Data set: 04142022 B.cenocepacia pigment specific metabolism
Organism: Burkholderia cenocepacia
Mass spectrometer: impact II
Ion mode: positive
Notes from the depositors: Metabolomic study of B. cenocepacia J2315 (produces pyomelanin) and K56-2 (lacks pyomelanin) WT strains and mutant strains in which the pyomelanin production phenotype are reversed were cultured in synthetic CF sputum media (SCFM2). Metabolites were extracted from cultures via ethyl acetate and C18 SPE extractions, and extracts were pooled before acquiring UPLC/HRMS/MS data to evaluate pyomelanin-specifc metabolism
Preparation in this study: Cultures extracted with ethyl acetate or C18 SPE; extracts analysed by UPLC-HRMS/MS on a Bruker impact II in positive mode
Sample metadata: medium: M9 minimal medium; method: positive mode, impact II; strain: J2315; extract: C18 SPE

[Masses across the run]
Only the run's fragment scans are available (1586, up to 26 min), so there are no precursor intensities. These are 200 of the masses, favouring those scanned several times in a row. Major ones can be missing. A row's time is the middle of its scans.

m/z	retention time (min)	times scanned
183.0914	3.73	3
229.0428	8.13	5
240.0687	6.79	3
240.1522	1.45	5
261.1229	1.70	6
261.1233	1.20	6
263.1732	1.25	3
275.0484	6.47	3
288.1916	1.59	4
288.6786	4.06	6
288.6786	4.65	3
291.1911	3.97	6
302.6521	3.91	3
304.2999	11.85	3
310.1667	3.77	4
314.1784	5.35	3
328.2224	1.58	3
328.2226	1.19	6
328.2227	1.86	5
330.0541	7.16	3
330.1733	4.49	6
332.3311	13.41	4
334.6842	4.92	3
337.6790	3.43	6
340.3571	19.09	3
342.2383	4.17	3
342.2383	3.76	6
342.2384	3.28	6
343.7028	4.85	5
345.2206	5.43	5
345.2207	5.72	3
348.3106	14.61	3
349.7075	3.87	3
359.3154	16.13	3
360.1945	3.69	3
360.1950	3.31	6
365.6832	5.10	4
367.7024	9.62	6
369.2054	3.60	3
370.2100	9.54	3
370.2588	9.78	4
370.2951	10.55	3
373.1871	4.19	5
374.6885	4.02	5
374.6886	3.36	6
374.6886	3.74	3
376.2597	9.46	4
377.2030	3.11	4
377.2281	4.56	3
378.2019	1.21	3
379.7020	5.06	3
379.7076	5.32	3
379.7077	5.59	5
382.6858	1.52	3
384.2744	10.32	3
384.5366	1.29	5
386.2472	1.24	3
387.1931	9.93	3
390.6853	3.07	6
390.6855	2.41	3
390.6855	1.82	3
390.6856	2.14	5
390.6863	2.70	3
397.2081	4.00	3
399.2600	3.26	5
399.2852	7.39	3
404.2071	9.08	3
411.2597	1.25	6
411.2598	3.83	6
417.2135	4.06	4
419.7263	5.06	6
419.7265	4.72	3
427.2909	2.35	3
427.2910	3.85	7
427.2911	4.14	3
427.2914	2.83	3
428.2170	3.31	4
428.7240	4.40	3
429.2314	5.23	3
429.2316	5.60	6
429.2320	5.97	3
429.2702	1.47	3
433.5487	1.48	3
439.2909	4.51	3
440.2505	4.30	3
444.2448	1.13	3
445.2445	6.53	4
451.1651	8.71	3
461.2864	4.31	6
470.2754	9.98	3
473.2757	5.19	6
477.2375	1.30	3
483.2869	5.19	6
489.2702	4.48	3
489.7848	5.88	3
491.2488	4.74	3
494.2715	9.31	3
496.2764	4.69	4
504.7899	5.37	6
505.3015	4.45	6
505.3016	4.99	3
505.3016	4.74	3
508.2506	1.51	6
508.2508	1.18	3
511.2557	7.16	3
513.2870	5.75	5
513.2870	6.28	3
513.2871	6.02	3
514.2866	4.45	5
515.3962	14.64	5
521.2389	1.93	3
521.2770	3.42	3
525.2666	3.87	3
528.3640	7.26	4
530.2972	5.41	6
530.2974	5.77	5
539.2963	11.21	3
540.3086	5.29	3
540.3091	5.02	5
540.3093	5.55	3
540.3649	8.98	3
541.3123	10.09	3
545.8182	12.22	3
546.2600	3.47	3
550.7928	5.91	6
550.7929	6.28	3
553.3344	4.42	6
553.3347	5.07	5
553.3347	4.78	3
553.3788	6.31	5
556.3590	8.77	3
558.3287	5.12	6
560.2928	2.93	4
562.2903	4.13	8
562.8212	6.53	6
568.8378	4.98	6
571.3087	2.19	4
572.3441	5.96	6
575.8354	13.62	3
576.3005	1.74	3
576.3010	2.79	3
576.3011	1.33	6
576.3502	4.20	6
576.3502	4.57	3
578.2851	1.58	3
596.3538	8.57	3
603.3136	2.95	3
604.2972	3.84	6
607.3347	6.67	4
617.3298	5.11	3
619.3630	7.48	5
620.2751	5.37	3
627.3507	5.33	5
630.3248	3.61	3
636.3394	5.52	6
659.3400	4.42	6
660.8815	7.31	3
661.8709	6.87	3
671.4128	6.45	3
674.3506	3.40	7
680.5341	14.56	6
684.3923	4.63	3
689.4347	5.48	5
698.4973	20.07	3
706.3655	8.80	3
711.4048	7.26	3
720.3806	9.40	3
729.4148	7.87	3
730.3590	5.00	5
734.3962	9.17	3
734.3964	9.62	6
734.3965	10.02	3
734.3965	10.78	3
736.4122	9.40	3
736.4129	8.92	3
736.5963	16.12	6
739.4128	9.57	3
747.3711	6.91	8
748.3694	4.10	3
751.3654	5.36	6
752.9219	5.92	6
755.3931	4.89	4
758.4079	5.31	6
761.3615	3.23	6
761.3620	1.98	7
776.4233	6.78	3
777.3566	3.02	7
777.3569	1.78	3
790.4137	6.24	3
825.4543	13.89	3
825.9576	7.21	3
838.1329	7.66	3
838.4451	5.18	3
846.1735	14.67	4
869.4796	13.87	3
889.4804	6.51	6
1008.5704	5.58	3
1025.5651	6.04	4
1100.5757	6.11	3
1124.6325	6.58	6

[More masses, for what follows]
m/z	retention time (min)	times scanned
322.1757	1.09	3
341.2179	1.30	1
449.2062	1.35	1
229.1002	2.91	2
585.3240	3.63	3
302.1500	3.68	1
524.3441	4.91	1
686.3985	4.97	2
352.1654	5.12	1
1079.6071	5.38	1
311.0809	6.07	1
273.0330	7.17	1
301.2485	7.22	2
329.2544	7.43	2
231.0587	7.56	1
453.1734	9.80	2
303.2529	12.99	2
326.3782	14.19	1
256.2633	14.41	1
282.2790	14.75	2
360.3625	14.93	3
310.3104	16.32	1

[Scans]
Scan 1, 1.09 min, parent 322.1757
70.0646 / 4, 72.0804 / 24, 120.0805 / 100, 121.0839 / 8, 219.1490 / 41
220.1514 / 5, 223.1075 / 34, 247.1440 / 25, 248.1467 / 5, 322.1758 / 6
Likely Val-Phe-Gly, CC(C)C(N)C(=O)NC(Cc1ccccc1)C(=O)NCC(=O)O or a close isomer (C16H23N3O4, [M+H]+). Confidence 0.78. Likely class: Polypeptides.
Peak assignments:
- 322.1758: C16H24N3O4+ (precursor)
- 247.1440: C14H19N2O2+ (C2H5NO2 lost)
- 223.1075: C11H15N2O3+ (C5H9NO lost)
- 219.1490: C13H19N2O+ (C3H5NO3 lost)
- 120.0805: C8H10N+
- 72.0804: C4H10N+
- 70.0646: C4H8N+

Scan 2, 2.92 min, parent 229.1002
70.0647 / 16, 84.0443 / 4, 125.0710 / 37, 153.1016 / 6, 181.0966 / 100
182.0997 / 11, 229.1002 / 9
[M+H]+ of C10H16N2O2S; a weak lead is cyclo(methionylpropyl), CSCCC1NC(=O)C2CCCN2C1=O or something close to it. Confidence 0.60.
Peak assignments:
- 229.1002: C10H17N2O2S+ (precursor)
- 181.0966: C9H13N2O2+ (CH4S lost)
- 153.1016: C8H13N2O+ (C2H4OS lost)
- 125.0710: C6H9N2O+ (C4H8OS lost)
- 70.0647: C4H8N+ (C6H9NO2S lost)

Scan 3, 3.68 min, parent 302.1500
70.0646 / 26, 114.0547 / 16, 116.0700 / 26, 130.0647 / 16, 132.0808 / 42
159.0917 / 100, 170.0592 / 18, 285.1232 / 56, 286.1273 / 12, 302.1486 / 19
Likely trp-pro, NC(Cc1c[nH]c2ccccc12)C(=O)N1CCCC1C(=O)O or a close isomer (C16H19N3O3, [M+H]+). Confidence 0.83.
Peak assignments:
- 302.1486: C16H20N3O3+ (precursor)
- 285.1232: C16H17N2O3+ (NH3 lost)
- 170.0592: C11H8NO+ (C5H12N2O2 lost)
- 159.0917: C10H11N2+ (C6H9NO3 lost)
- 132.0808: C9H10N+ (C7H10N2O3 lost)
- 130.0647: C9H8N+ (C7H12N2O3 lost)
- 116.0700: C5H10NO2+ (C11H10N2O lost)
- 114.0547: C5H8NO2+ (C11H12N2O lost)
- 70.0646: C4H8N+

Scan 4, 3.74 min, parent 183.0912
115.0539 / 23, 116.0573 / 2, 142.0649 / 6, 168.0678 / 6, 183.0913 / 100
[M+H]+ of C12H10N2: Harman, Cc1nccc2c1[nH]c1ccccc12. Confidence 0.93.
Structure candidates for C12H10N2 [M+H]+, most likely first:
- 0.93 Harman, Cc1nccc2c1[nH]c1ccccc12
- 0.07 other
Peak assignments:
- 183.0913: C12H11N2+ (precursor)
- 168.0678: C11H8N2+•
- 142.0649: C10H8N+ (C2H3N lost)
- 115.0539: C9H7+ (C3H4N2 lost)

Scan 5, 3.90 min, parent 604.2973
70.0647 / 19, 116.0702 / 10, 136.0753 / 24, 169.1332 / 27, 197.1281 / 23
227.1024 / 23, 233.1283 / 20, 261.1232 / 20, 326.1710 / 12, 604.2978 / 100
Likely beta-casochemotide-1, CC(C)C(NC(=O)C1CCCN1C(=O)C(N)Cc1ccc(O)cc1)C(=O)NC(CCC(=O)O)C(=O)N1CCCC1C(=O)O or a close isomer (C29H41N5O9, [M+H]+). Confidence 0.77.
Peak assignments:
- 604.2978: C29H42N5O9+ (precursor)
- 326.1710: C15H24N3O5+
- 261.1232: C14H17N2O3+
- 233.1283: C13H17N2O2+
- 227.1024: C10H15N2O4+
- 197.1281: C10H17N2O2+
- 169.1332: C9H17N2O+
- 136.0753: C8H10NO+
- 116.0702: C5H10NO2+
- 70.0647: C4H8N+

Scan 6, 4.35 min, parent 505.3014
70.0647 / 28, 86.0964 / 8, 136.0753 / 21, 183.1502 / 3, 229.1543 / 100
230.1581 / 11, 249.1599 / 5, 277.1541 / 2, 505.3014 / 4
[M+H]+ of C26H40N4O6; a weak lead is CCC(C)C(NC(=O)C1CCCN1C(=O)C(NC(=O)C(N)Cc1ccc(O)cc1)C(C)CC)C(=O)O or something close to it. Confidence 0.53.
Peak assignments:
- 505.3014: C26H41N4O6+ (precursor)
- 249.1599: C14H21N2O2+
- 229.1543: C11H21N2O3+
- 136.0753: C8H10NO+
- 86.0964: C5H12N+
- 70.0647: C4H8N+

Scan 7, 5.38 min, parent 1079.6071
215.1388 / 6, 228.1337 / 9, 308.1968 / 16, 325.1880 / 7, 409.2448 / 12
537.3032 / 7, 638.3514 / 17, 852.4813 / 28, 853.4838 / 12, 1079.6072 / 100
[M+H]+ of C49H82N12O15; a weak lead is CCC(C)C(NC(=O)C(N)CC(N)=O)C(=O)N1CCCC1C(=O)N1CCCC1C(=O)NC(CC(C)C)C(=O)NC(C(=O)NC(CCC(N)=O)C(=O)NC(C(=O)N1CCCC1C(=O)NC(C(=O)O)C(C)C)C(C)O)C(C)O or something close to it. Confidence 0.51.
Structure candidates for C49H82N12O15 [M+H]+, most likely first:
- 0.23 CCC(C)C(NC(=O)C(N)CC(N)=O)C(=O)N1CCCC1C(=O)N1CCCC1C(=O)NC(CC(C)C)C(=O)NC(C(=O)NC(CCC(N)=O)C(=O)NC(C(=O)N1CCCC1C(=O)NC(C(=O)O)C(C)C)C(C)O)C(C)O
- 0.77 other
Peak assignments:
- 1079.6072: C49H83N12O15+ (precursor)
- 325.1880: C16H21N8+
- 308.1968: C16H26N3O3+
- 228.1337: C10H18N3O3+
- 215.1388: C10H19N2O3+

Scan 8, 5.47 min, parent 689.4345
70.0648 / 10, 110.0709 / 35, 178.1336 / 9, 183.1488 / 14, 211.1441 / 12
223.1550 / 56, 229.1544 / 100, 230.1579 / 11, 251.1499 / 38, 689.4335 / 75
[M+H]+ of C34H56N8O7; a weak lead is CC(C)CC(NC(=O)C1CCCN1C(=O)C(CC(C)C)NC(=O)C1CCCN1C(=O)C(CC(C)C)NC(=O)C(N)Cc1cnc[nH]1)C(=O)O or something close to it. Confidence 0.51.
Structure candidates for C34H56N8O7 [M+H]+, most likely first:
- 0.31 CC(C)CC(NC(=O)C1CCCN1C(=O)C(CC(C)C)NC(=O)C1CCCN1C(=O)C(CC(C)C)NC(=O)C(N)Cc1cnc[nH]1)C(=O)O
- 0.04 CC(C)CC(N)C(=O)NC(Cc1cnc[nH]1)C(=O)NC(CC(C)C)C(=O)N1CCCC1C(=O)NC(CC(C)C)C(=O)N1CCCC1C(=O)O
- 0.65 other
Peak assignments:
- 689.4335: C34H57N8O7+ (precursor)
- 251.1499: C12H19N4O2+
- 229.1544: C11H21N2O3+
- 223.1550: C11H19N4O+
- 211.1441: C11H19N2O2+
- 183.1488: C10H19N2O+
- 178.1336: C10H16N3+
- 110.0709: C5H8N3+
- 70.0648: C4H8N+

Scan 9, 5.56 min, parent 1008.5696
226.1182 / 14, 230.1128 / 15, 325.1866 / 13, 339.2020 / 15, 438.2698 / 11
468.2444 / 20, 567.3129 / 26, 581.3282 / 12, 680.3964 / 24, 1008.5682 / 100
[M+H]+ of C46H77N11O14; a weak lead is CCC(C)C(NC(=O)C(CCC(=O)O)NC(=O)C(CC(C)C)NC(=O)C(CCC(N)=O)NC(=O)C1CCCN1C(=O)C(N)C(C)C)C(=O)NC(C(=O)N1CCCC1C(=O)NC(CC(N)=O)C(=O)O)C(C)C or something close to it. Confidence 0.51.
Structure candidates for C46H77N11O14 [M+H]+, most likely first:
- 0.26 CCC(C)C(NC(=O)C(CCC(=O)O)NC(=O)C(CC(C)C)NC(=O)C(CCC(N)=O)NC(=O)C1CCCN1C(=O)C(N)C(C)C)C(=O)NC(C(=O)N1CCCC1C(=O)NC(CC(N)=O)C(=O)O)C(C)C
- 0.74 other
Peak assignments:
- 1008.5682: C46H78N11O14+ (precursor)
- 230.1128: C9H16N3O4+
- 226.1182: C10H16N3O3+

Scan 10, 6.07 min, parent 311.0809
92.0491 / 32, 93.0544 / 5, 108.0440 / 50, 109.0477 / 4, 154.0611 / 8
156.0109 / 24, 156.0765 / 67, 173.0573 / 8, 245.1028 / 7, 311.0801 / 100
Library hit: Sulfadimethoxine; C12H14N4O4S; [M+H]+; COc1cc(NS(=O)(=O)c2ccc(N)cc2)nc(OC)n1. Ambiguous: Sulfadoxine (COc1ncnc(NS(=O)(=O)c2ccc(N)cc2)c1OC) fits too.
Peak assignments:
- 311.0801: C12H15N4O4S+ (precursor)
- 245.1028: C12H13N4O2+ (H2O2S lost)
- 173.0573: C9H7N3O+•
- 156.0765: C6H10N3O2+ (C6H5NO2S lost)
- 156.0109: C6H6NO2S+ (C6H9N3O2 lost)
- 154.0611: C6H8N3O2+ (C6H7NO2S lost)
- 108.0440: C6H6NO+
- 92.0491: C6H6N+

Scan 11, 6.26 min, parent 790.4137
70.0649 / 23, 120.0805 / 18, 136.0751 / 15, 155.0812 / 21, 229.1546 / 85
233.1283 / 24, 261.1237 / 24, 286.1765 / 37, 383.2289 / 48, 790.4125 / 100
Likely CCC(C)C(NC(=O)C1CCCN1C(=O)CNC(=O)C1CCCN1C(=O)C(Cc1ccccc1)NC(=O)C1CCCN1C(=O)C(N)Cc1ccc(O)cc1)C(=O)O or a close isomer (C41H55N7O9, [M+H]+). Confidence 0.73.
Peak assignments:
- 790.4125: C41H56N7O9+ (precursor)
- 383.2289: C18H31N4O5+
- 261.1237: C14H17N2O3+
- 233.1283: C13H17N2O2+
- 229.1546: C11H21N2O3+
- 155.0812: C7H11N2O2+
- 136.0751: C8H10NO+
- 120.0805: C8H10N+
- 70.0649: C4H8N+

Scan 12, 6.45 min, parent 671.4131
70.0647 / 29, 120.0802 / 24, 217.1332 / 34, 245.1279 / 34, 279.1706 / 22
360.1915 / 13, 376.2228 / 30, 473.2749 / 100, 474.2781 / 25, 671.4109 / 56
[M+H]+ of C35H54N6O7; a weak lead is CC(C)CC(NC(=O)C(Cc1ccccc1)NC(=O)C1CCCN1C(=O)C1CCCN1C(=O)C(NC(=O)C(N)C(C)C)C(C)C)C(=O)O or something close to it. Confidence 0.57.
Peak assignments:
- 671.4109: C35H55N6O7+ (precursor)
- 473.2749: C25H37N4O5+ (C10H18N2O2 lost)
- 376.2228: C20H30N3O4+
- 360.1915: C19H26N3O4+
- 279.1706: C15H23N2O3+
- 245.1279: C14H17N2O2+
- 217.1332: C13H17N2O+
- 120.0802: C8H10N+
- 70.0647: C4H8N+

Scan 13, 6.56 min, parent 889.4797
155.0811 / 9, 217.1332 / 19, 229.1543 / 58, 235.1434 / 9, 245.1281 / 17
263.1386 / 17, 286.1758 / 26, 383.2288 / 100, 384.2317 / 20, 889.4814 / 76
[M+H]+ of C46H64N8O10; a weak lead is CCC(C)C(NC(=O)C1CCCN1C(=O)CNC(=O)C1CCCN1C(=O)C(Cc1ccccc1)NC(=O)C1CCCN1C(=O)C(Cc1ccc(O)cc1)NC(=O)C(N)C(C)C)C(=O)O or something close to it. Confidence 0.51. Likely class: Carboxylic acids and derivatives.
Structure candidates for C46H64N8O10 [M+H]+, most likely first:
- 0.38 CCC(C)C(NC(=O)C1CCCN1C(=O)CNC(=O)C1CCCN1C(=O)C(Cc1ccccc1)NC(=O)C1CCCN1C(=O)C(Cc1ccc(O)cc1)NC(=O)C(N)C(C)C)C(=O)O
- 0.62 other
Peak assignments:
- 889.4814: C46H65N8O10+ (precursor)
- 263.1386: C14H19N2O3+
- 245.1281: C14H17N2O2+
- 235.1434: C13H19N2O2+
- 229.1543: C11H21N2O3+
- 217.1332: C13H17N2O+
- 155.0811: C7H11N2O2+

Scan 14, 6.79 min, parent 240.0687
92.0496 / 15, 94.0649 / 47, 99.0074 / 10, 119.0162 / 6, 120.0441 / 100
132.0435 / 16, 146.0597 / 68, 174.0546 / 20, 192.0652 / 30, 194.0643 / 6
[M+H]+ of C11H13NO3S; best candidate, uncertain: Thiobutacin, CSC(CC(=O)c1ccccc1N)C(=O)O. Confidence 0.69.
Structure candidates for C11H13NO3S [M+H]+, most likely first:
- 0.69 Thiobutacin, CSC(CC(=O)c1ccccc1N)C(=O)O
- 0.06 4-anilino-2-methylsulfanyl-4-oxobutanoic acid, CSC(CC(=O)Nc1ccccc1)C(=O)O
- 0.25 other
Peak assignments:
- 192.0652: C10H10NO3+ (CH4S lost)
- 174.0546: C10H8NO2+
- 146.0597: C9H8NO+ (C2H6O2S lost)
- 132.0435: C8H6NO+ (C3H8O2S lost)
- 120.0441: C7H6NO+ (C4H8O2S lost)
- 119.0162: C4H7O2S+ (C7H7NO lost)
- 99.0074: C4H3O3+ (C7H11NS lost)
- 94.0649: C6H8N+ (C5H6O3S lost)
- 92.0496: C6H6N+ (C5H8O3S lost)

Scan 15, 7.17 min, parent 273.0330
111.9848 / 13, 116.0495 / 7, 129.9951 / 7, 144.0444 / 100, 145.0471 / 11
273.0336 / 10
[M+H]+ of C13H8N2O3S, probably Indolokine A5, O=C(O)c1csc(C(=O)c2c[nH]c3ccccc23)n1. Confidence 0.74.
Structure candidates for C13H8N2O3S [M+H]+, most likely first:
- 0.74 Indolokine A5, O=C(O)c1csc(C(=O)c2c[nH]c3ccccc23)n1
- 0.03 1H-indole-3-carbonyl 1,3-thiazole-4-carboxylate, O=C(OC(=O)c1c[nH]c2ccccc12)c1cscn1
- 0.23 other
Peak assignments:
- 273.0336: C13H9N2O3S+ (precursor)
- 144.0444: C9H6NO+ from *C(=O)c1c[nH]c2ccccc12
- 129.9951: C4H4NO2S+ from *c1nc(C(=O)O)cs1
- 116.0495: C8H6N+ from *c1c[nH]c2ccccc12
- 111.9848: C4H2NOS+ (C9H7NO2 lost)

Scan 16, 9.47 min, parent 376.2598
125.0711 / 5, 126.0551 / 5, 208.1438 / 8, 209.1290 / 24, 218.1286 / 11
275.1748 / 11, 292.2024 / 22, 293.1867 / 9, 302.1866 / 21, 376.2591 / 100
[M+H]+ of C21H33N3O3, probably CC(C)(C)C(=O)Nc1cc(NC(=O)C(C)(C)C)cc(NC(=O)C(C)(C)C)c1. Confidence 0.71.
Structure candidates for C21H33N3O3 [M+H]+, most likely first:
- 0.71 CC(C)(C)C(=O)Nc1cc(NC(=O)C(C)(C)C)cc(NC(=O)C(C)(C)C)c1
- 0.29 other
Peak assignments:
- 376.2591: C21H34N3O3+ (precursor)
- 302.1866: C17H24N3O2+ (C4H10O lost)
- 293.1867: C16H25N2O3+ (C5H9N lost)
- 292.2024: C16H26N3O2+ from *Nc1cc(NC(=O)C(C)(C)C)cc(NC(=O)C(C)(C)C)c1
- 275.1748: C16H23N2O2+ from *c1cc(NC(=O)C(C)(C)C)cc(NC(=O)C(C)(C)C)c1
- 218.1286: C12H16N3O+ (C9H18O2 lost)
- 209.1290: C11H17N2O2+ (C10H17NO lost)
- 208.1438: C11H18N3O+ (C10H16O2 lost)
- 126.0551: C6H8NO2+
- 125.0711: C6H9N2O+

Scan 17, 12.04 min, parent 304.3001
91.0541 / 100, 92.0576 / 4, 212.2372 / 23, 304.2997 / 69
Benzododecinium, CCCCCCCCCCCC[N+](C)(C)Cc1ccccc1 or a close isomer (C21H38N, [M]+). Confidence 0.97.
Peak assignments:
- 304.2997: C21H38N+ (precursor)
- 212.2372: C14H30N+ (C7H8 lost)
- 91.0541: C7H7+

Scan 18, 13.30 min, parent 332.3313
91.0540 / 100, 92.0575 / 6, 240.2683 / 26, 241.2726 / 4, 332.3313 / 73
Benzyl-dimethyl-tetradecylammonium, CCCCCCCCCCCCCC[N+](C)(C)Cc1ccccc1 or a close isomer (C23H42N, [M]+). Confidence 0.94.
Peak assignments:
- 332.3313: C23H42N+ (precursor)
- 240.2683: C16H34N+ (C7H8 lost)
- 91.0540: C7H7+

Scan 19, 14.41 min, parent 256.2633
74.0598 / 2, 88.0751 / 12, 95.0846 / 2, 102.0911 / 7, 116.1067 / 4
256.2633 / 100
[M+H]+ of C16H33NO; a weak lead is Palmitamide, CCCCCCCCCCCCCCCC(N)=O or something close to it. Confidence 0.52.
Structure candidates for C16H33NO [M+H]+, most likely first:
- 0.41 Palmitamide, CCCCCCCCCCCCCCCC(N)=O
- 0.59 other
Peak assignments:
- 256.2633: C16H34NO+ (precursor)
- 116.1067: C6H14NO+ (C10H20 lost)
- 102.0911: C5H12NO+ (C11H22 lost)
- 95.0846: C7H11+
- 88.0751: C4H10NO+ (C12H24 lost)
- 74.0598: C3H8NO+ (C13H26 lost)

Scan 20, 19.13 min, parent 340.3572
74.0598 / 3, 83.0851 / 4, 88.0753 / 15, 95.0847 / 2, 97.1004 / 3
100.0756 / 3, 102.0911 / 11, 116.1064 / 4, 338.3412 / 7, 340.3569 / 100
Likely Docosanamide, CCCCCCCCCCCCCCCCCCCCCC(N)=O or a close isomer (C22H45NO, [M+H]+). Confidence 0.70.
Peak assignments:
- 340.3569: C22H46NO+ (precursor)
- 116.1064: C6H14NO+
- 102.0911: C5H12NO+
- 100.0756: C5H10NO+
- 97.1004: C7H13+
- 95.0847: C7H11+
- 88.0753: C4H10NO+
- 83.0851: C6H11+
- 74.0598: C3H8NO+

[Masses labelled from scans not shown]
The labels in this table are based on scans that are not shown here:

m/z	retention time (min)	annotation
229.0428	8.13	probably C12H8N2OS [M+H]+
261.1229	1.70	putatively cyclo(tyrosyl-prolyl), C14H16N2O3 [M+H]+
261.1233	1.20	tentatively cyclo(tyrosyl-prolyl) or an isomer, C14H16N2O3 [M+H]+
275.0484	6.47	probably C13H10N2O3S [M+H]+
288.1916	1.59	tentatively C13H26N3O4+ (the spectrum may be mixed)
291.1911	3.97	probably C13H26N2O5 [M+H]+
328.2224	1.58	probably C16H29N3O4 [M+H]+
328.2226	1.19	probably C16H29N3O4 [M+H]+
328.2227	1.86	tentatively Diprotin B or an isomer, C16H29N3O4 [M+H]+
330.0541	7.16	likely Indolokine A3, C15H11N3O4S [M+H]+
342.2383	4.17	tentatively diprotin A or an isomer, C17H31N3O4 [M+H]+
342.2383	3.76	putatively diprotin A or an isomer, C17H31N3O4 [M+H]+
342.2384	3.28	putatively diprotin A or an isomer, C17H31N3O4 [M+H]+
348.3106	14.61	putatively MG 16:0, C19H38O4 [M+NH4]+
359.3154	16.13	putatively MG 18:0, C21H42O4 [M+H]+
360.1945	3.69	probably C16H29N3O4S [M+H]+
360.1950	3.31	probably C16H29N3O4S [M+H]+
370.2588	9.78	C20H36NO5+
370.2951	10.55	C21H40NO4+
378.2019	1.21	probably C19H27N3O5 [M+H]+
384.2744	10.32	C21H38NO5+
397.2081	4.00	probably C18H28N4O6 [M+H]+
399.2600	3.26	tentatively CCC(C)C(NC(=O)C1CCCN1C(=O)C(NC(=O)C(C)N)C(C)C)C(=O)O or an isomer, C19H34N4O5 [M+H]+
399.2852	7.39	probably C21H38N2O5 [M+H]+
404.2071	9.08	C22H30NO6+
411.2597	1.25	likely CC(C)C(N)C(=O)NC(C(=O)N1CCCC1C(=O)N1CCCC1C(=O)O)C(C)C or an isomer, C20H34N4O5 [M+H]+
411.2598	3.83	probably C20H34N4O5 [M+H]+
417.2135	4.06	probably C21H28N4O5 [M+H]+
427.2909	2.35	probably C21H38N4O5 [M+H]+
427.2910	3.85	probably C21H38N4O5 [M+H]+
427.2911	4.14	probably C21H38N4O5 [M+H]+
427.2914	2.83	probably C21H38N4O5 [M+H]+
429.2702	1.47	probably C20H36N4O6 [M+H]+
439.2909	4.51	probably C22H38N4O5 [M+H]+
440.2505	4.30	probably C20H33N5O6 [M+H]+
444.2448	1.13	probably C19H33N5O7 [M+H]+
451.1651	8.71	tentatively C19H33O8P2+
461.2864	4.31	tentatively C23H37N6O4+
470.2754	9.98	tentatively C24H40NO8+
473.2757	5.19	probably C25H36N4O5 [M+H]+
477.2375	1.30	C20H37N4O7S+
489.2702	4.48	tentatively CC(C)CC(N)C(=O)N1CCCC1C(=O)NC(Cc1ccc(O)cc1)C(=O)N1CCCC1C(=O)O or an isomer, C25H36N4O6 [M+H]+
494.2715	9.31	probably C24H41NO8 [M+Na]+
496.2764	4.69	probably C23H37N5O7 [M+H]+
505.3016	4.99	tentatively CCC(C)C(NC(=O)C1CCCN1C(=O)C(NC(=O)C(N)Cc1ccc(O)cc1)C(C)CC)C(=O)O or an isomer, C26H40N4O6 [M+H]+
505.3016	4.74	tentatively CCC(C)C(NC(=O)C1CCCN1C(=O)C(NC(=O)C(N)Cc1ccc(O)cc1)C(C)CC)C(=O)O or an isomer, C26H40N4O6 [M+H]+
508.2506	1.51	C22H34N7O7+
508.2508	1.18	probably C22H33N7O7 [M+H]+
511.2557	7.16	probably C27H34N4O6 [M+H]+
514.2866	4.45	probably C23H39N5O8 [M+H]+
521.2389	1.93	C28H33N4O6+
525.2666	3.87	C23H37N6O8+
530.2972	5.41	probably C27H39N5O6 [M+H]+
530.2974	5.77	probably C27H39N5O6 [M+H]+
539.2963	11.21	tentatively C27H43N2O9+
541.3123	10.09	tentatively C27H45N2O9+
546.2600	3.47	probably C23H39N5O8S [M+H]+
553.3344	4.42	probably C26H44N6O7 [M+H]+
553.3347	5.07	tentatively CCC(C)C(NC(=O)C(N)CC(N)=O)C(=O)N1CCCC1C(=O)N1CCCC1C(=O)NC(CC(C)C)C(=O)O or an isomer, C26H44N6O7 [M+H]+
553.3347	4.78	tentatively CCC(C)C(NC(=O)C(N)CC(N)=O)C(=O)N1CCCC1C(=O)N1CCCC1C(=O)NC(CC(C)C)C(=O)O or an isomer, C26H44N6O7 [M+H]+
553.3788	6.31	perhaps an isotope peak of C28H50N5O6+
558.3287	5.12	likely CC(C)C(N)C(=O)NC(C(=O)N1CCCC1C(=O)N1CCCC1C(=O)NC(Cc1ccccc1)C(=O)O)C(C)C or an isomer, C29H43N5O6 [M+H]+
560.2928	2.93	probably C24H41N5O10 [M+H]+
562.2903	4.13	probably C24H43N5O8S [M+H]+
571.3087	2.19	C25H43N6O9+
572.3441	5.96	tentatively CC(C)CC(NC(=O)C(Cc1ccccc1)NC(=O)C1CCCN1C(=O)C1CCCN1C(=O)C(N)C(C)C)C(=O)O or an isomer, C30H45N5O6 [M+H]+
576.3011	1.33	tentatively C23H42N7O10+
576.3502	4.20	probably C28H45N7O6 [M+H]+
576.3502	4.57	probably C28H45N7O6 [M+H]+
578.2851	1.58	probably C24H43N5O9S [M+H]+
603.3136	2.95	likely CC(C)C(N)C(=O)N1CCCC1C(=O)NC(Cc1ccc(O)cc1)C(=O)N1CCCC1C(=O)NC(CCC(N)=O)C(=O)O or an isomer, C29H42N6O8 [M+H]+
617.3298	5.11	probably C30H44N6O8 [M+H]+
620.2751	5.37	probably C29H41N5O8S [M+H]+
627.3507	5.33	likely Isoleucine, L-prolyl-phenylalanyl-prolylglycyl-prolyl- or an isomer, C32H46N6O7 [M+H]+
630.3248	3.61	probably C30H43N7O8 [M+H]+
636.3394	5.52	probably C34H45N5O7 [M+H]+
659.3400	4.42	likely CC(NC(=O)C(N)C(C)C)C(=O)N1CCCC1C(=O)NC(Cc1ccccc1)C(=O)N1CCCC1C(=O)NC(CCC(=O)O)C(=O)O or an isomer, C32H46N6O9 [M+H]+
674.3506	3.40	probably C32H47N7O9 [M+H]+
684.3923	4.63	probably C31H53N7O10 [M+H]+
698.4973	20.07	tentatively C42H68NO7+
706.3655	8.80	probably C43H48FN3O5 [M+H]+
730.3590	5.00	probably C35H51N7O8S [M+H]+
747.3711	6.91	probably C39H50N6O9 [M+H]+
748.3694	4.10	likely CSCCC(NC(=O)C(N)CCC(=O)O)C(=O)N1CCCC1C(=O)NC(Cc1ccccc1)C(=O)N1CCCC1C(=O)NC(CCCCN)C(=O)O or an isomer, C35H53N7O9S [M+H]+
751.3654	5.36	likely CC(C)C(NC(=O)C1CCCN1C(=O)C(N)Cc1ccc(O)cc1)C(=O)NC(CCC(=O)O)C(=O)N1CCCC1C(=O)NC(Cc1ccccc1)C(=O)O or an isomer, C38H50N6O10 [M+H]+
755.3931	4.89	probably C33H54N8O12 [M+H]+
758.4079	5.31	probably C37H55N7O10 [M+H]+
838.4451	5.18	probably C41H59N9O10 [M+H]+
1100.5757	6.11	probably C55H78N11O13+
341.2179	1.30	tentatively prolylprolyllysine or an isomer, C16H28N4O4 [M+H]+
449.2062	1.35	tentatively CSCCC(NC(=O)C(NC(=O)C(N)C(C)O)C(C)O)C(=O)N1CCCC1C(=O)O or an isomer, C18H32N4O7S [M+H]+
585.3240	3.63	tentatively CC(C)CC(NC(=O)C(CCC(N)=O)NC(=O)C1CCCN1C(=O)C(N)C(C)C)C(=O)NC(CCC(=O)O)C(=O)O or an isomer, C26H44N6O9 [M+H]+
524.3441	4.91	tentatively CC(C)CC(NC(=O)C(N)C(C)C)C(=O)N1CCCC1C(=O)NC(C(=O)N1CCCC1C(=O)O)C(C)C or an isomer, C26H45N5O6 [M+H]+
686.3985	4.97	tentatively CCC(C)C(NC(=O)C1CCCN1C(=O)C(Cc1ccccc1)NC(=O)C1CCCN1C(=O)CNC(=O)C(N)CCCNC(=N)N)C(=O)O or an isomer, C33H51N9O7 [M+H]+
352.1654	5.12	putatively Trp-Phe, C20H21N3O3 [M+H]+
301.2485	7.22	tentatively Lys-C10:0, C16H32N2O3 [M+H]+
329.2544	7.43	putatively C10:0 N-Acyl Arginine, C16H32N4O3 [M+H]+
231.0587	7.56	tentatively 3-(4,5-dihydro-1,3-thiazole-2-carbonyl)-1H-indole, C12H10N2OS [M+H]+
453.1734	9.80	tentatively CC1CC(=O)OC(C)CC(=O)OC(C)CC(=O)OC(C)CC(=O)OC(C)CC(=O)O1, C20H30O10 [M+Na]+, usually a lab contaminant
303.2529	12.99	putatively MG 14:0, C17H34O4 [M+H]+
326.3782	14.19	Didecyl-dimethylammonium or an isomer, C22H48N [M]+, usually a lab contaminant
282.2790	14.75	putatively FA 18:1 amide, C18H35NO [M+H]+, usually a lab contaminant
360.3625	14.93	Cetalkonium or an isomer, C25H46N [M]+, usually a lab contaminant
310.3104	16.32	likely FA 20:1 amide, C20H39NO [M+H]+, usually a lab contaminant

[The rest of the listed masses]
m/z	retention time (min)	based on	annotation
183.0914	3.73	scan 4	Harman, C12H10N2 [M+H]+
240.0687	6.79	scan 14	tentatively Thiobutacin, C11H13NO3S [M+H]+
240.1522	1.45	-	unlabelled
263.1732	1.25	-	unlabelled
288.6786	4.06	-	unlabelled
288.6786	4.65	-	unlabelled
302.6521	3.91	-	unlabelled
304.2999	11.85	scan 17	Benzododecinium or an isomer, C21H38N [M]+, usually a lab contaminant
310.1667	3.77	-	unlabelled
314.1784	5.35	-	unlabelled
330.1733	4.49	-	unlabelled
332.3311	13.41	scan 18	Benzyl-dimethyl-tetradecylammonium or an isomer, C23H42N [M]+, usually a lab contaminant
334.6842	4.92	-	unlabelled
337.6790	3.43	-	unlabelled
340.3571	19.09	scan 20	likely Docosanamide or an isomer, C22H45NO [M+H]+, usually a lab contaminant
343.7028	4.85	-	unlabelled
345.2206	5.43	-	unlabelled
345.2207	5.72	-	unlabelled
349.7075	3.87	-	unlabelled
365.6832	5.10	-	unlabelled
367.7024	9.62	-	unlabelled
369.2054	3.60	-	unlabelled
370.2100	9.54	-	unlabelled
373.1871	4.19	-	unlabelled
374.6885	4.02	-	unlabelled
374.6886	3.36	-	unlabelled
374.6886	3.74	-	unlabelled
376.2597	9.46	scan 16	likely CC(C)(C)C(=O)Nc1cc(NC(=O)C(C)(C)C)cc(NC(=O)C(C)(C)C)c1, C21H33N3O3 [M+H]+, usually a lab contaminant
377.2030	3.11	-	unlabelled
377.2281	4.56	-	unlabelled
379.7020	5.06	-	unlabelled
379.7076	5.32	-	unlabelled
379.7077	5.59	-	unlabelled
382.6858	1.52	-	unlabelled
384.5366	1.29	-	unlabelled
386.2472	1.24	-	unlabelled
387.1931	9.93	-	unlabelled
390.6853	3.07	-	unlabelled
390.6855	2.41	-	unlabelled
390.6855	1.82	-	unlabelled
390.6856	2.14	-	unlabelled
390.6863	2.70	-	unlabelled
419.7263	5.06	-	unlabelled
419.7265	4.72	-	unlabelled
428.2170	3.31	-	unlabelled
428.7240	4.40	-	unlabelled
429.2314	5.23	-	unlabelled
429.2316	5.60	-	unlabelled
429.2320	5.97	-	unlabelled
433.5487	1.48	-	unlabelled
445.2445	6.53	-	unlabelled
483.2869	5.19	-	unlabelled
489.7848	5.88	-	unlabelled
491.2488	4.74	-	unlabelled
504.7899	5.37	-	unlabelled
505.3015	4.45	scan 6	tentatively CCC(C)C(NC(=O)C1CCCN1C(=O)C(NC(=O)C(N)Cc1ccc(O)cc1)C(C)CC)C(=O)O or an isomer, C26H40N4O6 [M+H]+
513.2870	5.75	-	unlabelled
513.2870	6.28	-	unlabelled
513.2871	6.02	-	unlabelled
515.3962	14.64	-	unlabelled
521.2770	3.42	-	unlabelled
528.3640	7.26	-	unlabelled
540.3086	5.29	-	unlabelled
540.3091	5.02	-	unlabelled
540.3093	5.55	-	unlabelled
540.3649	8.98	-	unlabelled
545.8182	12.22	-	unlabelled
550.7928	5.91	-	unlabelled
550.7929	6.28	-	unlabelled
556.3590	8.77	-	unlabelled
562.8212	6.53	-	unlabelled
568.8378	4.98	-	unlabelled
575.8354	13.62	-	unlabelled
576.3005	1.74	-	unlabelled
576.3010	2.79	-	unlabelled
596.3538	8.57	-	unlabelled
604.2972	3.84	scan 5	likely beta-casochemotide-1 or an isomer, C29H41N5O9 [M+H]+
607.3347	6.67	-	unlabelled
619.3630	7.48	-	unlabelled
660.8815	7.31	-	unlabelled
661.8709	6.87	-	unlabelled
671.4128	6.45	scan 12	tentatively CC(C)CC(NC(=O)C(Cc1ccccc1)NC(=O)C1CCCN1C(=O)C1CCCN1C(=O)C(NC(=O)C(N)C(C)C)C(C)C)C(=O)O or an isomer, C35H54N6O7 [M+H]+
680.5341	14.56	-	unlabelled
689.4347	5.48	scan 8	tentatively CC(C)CC(NC(=O)C1CCCN1C(=O)C(CC(C)C)NC(=O)C1CCCN1C(=O)C(CC(C)C)NC(=O)C(N)Cc1cnc[nH]1)C(=O)O or an isomer, C34H56N8O7 [M+H]+
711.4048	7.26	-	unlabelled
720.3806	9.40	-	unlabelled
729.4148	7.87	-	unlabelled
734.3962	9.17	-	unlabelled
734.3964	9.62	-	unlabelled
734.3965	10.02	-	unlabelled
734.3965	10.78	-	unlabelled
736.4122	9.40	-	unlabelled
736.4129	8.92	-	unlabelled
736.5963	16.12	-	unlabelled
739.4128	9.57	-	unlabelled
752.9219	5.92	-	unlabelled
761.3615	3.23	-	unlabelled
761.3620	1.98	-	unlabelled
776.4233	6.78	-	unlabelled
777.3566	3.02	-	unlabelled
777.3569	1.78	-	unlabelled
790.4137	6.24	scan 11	likely CCC(C)C(NC(=O)C1CCCN1C(=O)CNC(=O)C1CCCN1C(=O)C(Cc1ccccc1)NC(=O)C1CCCN1C(=O)C(N)Cc1ccc(O)cc1)C(=O)O or an isomer, C41H55N7O9 [M+H]+
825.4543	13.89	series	probably a PEG-type polymer or detergent, in a series with steps of C2H4O
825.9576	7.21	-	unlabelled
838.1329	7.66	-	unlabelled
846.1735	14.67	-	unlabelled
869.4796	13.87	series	probably a PEG-type polymer or detergent, in a series with steps of C2H4O
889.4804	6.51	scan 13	tentatively CCC(C)C(NC(=O)C1CCCN1C(=O)CNC(=O)C1CCCN1C(=O)C(Cc1ccccc1)NC(=O)C1CCCN1C(=O)C(Cc1ccc(O)cc1)NC(=O)C(N)C(C)C)C(=O)O or an isomer, C46H64N8O10 [M+H]+
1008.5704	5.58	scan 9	tentatively CCC(C)C(NC(=O)C(CCC(=O)O)NC(=O)C(CC(C)C)NC(=O)C(CCC(N)=O)NC(=O)C1CCCN1C(=O)C(N)C(C)C)C(=O)NC(C(=O)N1CCCC1C(=O)NC(CC(N)=O)C(=O)O)C(C)C or an isomer, C46H77N11O14 [M+H]+
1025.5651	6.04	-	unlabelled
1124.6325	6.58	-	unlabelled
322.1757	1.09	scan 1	likely Val-Phe-Gly or an isomer, C16H23N3O4 [M+H]+
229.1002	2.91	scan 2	tentatively cyclo(methionylpropyl) or an isomer, C10H16N2O2S [M+H]+
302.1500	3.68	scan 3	likely trp-pro or an isomer, C16H19N3O3 [M+H]+
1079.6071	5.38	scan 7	tentatively CCC(C)C(NC(=O)C(N)CC(N)=O)C(=O)N1CCCC1C(=O)N1CCCC1C(=O)NC(CC(C)C)C(=O)NC(C(=O)NC(CCC(N)=O)C(=O)NC(C(=O)N1CCCC1C(=O)NC(C(=O)O)C(C)C)C(C)O)C(C)O or an isomer, C49H82N12O15 [M+H]+
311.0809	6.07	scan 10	putatively Sulfadimethoxine or an isomer, C12H14N4O4S [M+H]+, often an added standard
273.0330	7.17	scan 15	likely Indolokine A5, C13H8N2O3S [M+H]+
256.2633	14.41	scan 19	tentatively Palmitamide or an isomer, C16H33NO [M+H]+, usually a lab contaminant

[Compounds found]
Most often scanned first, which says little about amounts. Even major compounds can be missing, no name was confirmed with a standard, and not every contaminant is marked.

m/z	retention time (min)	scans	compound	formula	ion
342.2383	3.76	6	putatively diprotin A or an isomer	C17H31N3O4	[M+H]+
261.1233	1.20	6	tentatively cyclo(tyrosyl-prolyl) or an isomer	C14H16N2O3	[M+H]+
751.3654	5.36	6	likely CC(C)C(NC(=O)C1CCCN1C(=O)C(N)Cc1ccc(O)cc1)C(=O)NC(CCC(=O)O)C(=O)N1CCCC1C(=O)NC(Cc1ccccc1)C(=O)O or an isomer	C38H50N6O10	[M+H]+
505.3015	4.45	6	tentatively CCC(C)C(NC(=O)C1CCCN1C(=O)C(NC(=O)C(N)Cc1ccc(O)cc1)C(C)CC)C(=O)O or an isomer	C26H40N4O6	[M+H]+
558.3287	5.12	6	likely CC(C)C(N)C(=O)NC(C(=O)N1CCCC1C(=O)N1CCCC1C(=O)NC(Cc1ccccc1)C(=O)O)C(C)C or an isomer	C29H43N5O6	[M+H]+
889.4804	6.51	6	tentatively CCC(C)C(NC(=O)C1CCCN1C(=O)CNC(=O)C1CCCN1C(=O)C(Cc1ccccc1)NC(=O)C1CCCN1C(=O)C(Cc1ccc(O)cc1)NC(=O)C(N)C(C)C)C(=O)O or an isomer	C46H64N8O10	[M+H]+
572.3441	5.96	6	tentatively CC(C)CC(NC(=O)C(Cc1ccccc1)NC(=O)C1CCCN1C(=O)C1CCCN1C(=O)C(N)C(C)C)C(=O)O or an isomer	C30H45N5O6	[M+H]+
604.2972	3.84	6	likely beta-casochemotide-1 or an isomer	C29H41N5O9	[M+H]+
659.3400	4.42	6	likely CC(NC(=O)C(N)C(C)C)C(=O)N1CCCC1C(=O)NC(Cc1ccccc1)C(=O)N1CCCC1C(=O)NC(CCC(=O)O)C(=O)O or an isomer	C32H46N6O9	[M+H]+
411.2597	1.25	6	likely CC(C)C(N)C(=O)NC(C(=O)N1CCCC1C(=O)N1CCCC1C(=O)O)C(C)C or an isomer	C20H34N4O5	[M+H]+
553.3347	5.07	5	tentatively CCC(C)C(NC(=O)C(N)CC(N)=O)C(=O)N1CCCC1C(=O)N1CCCC1C(=O)NC(CC(C)C)C(=O)O or an isomer	C26H44N6O7	[M+H]+
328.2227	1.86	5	tentatively Diprotin B or an isomer	C16H29N3O4	[M+H]+
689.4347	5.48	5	tentatively CC(C)CC(NC(=O)C1CCCN1C(=O)C(CC(C)C)NC(=O)C1CCCN1C(=O)C(CC(C)C)NC(=O)C(N)Cc1cnc[nH]1)C(=O)O or an isomer	C34H56N8O7	[M+H]+
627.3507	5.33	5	likely Isoleucine, L-prolyl-phenylalanyl-prolylglycyl-prolyl- or an isomer	C32H46N6O7	[M+H]+
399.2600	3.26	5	tentatively CCC(C)C(NC(=O)C1CCCN1C(=O)C(NC(=O)C(C)N)C(C)C)C(=O)O or an isomer	C19H34N4O5	[M+H]+
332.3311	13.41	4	Benzyl-dimethyl-tetradecylammonium or an isomer, usually a lab contaminant	C23H42N	[M]+
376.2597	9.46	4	likely CC(C)(C)C(=O)Nc1cc(NC(=O)C(C)(C)C)cc(NC(=O)C(C)(C)C)c1, usually a lab contaminant	C21H33N3O3	[M+H]+
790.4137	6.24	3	likely CCC(C)C(NC(=O)C1CCCN1C(=O)CNC(=O)C1CCCN1C(=O)C(Cc1ccccc1)NC(=O)C1CCCN1C(=O)C(N)Cc1ccc(O)cc1)C(=O)O or an isomer	C41H55N7O9	[M+H]+
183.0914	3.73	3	Harman	C12H10N2	[M+H]+
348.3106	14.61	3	putatively MG 16:0	C19H38O4	[M+NH4]+
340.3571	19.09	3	likely Docosanamide or an isomer, usually a lab contaminant	C22H45NO	[M+H]+
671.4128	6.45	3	tentatively CC(C)CC(NC(=O)C(Cc1ccccc1)NC(=O)C1CCCN1C(=O)C1CCCN1C(=O)C(NC(=O)C(N)C(C)C)C(C)C)C(=O)O or an isomer	C35H54N6O7	[M+H]+
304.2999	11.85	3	Benzododecinium or an isomer, usually a lab contaminant	C21H38N	[M]+
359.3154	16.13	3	putatively MG 18:0	C21H42O4	[M+H]+
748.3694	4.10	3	likely CSCCC(NC(=O)C(N)CCC(=O)O)C(=O)N1CCCC1C(=O)NC(Cc1ccccc1)C(=O)N1CCCC1C(=O)NC(CCCCN)C(=O)O or an isomer	C35H53N7O9S	[M+H]+
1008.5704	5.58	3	tentatively CCC(C)C(NC(=O)C(CCC(=O)O)NC(=O)C(CC(C)C)NC(=O)C(CCC(N)=O)NC(=O)C1CCCN1C(=O)C(N)C(C)C)C(=O)NC(C(=O)N1CCCC1C(=O)NC(CC(N)=O)C(=O)O)C(C)C or an isomer	C46H77N11O14	[M+H]+
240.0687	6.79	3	tentatively Thiobutacin	C11H13NO3S	[M+H]+
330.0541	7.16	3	likely Indolokine A3	C15H11N3O4S	[M+H]+
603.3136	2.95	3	likely CC(C)C(N)C(=O)N1CCCC1C(=O)NC(Cc1ccc(O)cc1)C(=O)N1CCCC1C(=O)NC(CCC(N)=O)C(=O)O or an isomer	C29H42N6O8	[M+H]+
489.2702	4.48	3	tentatively CC(C)CC(N)C(=O)N1CCCC1C(=O)NC(Cc1ccc(O)cc1)C(=O)N1CCCC1C(=O)O or an isomer	C25H36N4O6	[M+H]+
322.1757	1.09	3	likely Val-Phe-Gly or an isomer	C16H23N3O4	[M+H]+
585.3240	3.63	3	tentatively CC(C)CC(NC(=O)C(CCC(N)=O)NC(=O)C1CCCN1C(=O)C(N)C(C)C)C(=O)NC(CCC(=O)O)C(=O)O or an isomer	C26H44N6O9	[M+H]+
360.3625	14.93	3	Cetalkonium or an isomer, usually a lab contaminant	C25H46N	[M]+
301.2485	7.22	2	tentatively Lys-C10:0	C16H32N2O3	[M+H]+
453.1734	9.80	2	tentatively CC1CC(=O)OC(C)CC(=O)OC(C)CC(=O)OC(C)CC(=O)OC(C)CC(=O)O1, usually a lab contaminant	C20H30O10	[M+Na]+
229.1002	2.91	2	tentatively cyclo(methionylpropyl) or an isomer	C10H16N2O2S	[M+H]+
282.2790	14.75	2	putatively FA 18:1 amide, usually a lab contaminant	C18H35NO	[M+H]+
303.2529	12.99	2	putatively MG 14:0	C17H34O4	[M+H]+
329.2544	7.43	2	putatively C10:0 N-Acyl Arginine	C16H32N4O3	[M+H]+
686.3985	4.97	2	tentatively CCC(C)C(NC(=O)C1CCCN1C(=O)C(Cc1ccccc1)NC(=O)C1CCCN1C(=O)CNC(=O)C(N)CCCNC(=N)N)C(=O)O or an isomer	C33H51N9O7	[M+H]+
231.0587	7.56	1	tentatively 3-(4,5-dihydro-1,3-thiazole-2-carbonyl)-1H-indole	C12H10N2OS	[M+H]+
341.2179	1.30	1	tentatively prolylprolyllysine or an isomer	C16H28N4O4	[M+H]+
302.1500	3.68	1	likely trp-pro or an isomer	C16H19N3O3	[M+H]+
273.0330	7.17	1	likely Indolokine A5	C13H8N2O3S	[M+H]+
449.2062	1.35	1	tentatively CSCCC(NC(=O)C(NC(=O)C(N)C(C)O)C(C)O)C(=O)N1CCCC1C(=O)O or an isomer	C18H32N4O7S	[M+H]+
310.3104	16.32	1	likely FA 20:1 amide, usually a lab contaminant	C20H39NO	[M+H]+
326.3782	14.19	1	Didecyl-dimethylammonium or an isomer, usually a lab contaminant	C22H48N	[M]+
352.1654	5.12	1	putatively Trp-Phe	C20H21N3O3	[M+H]+
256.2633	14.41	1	tentatively Palmitamide or an isomer, usually a lab contaminant	C16H33NO	[M+H]+
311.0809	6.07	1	putatively Sulfadimethoxine or an isomer, often an added standard	C12H14N4O4S	[M+H]+
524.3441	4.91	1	tentatively CC(C)CC(NC(=O)C(N)C(C)C)C(=O)N1CCCC1C(=O)NC(C(=O)N1CCCC1C(=O)O)C(C)C or an isomer	C26H45N5O6	[M+H]+
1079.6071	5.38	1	tentatively CCC(C)C(NC(=O)C(N)CC(N)=O)C(=O)N1CCCC1C(=O)N1CCCC1C(=O)NC(CC(C)C)C(=O)NC(C(=O)NC(CCC(N)=O)C(=O)NC(C(=O)N1CCCC1C(=O)NC(C(=O)O)C(C)C)C(C)O)C(C)O or an isomer	C49H82N12O15	[M+H]+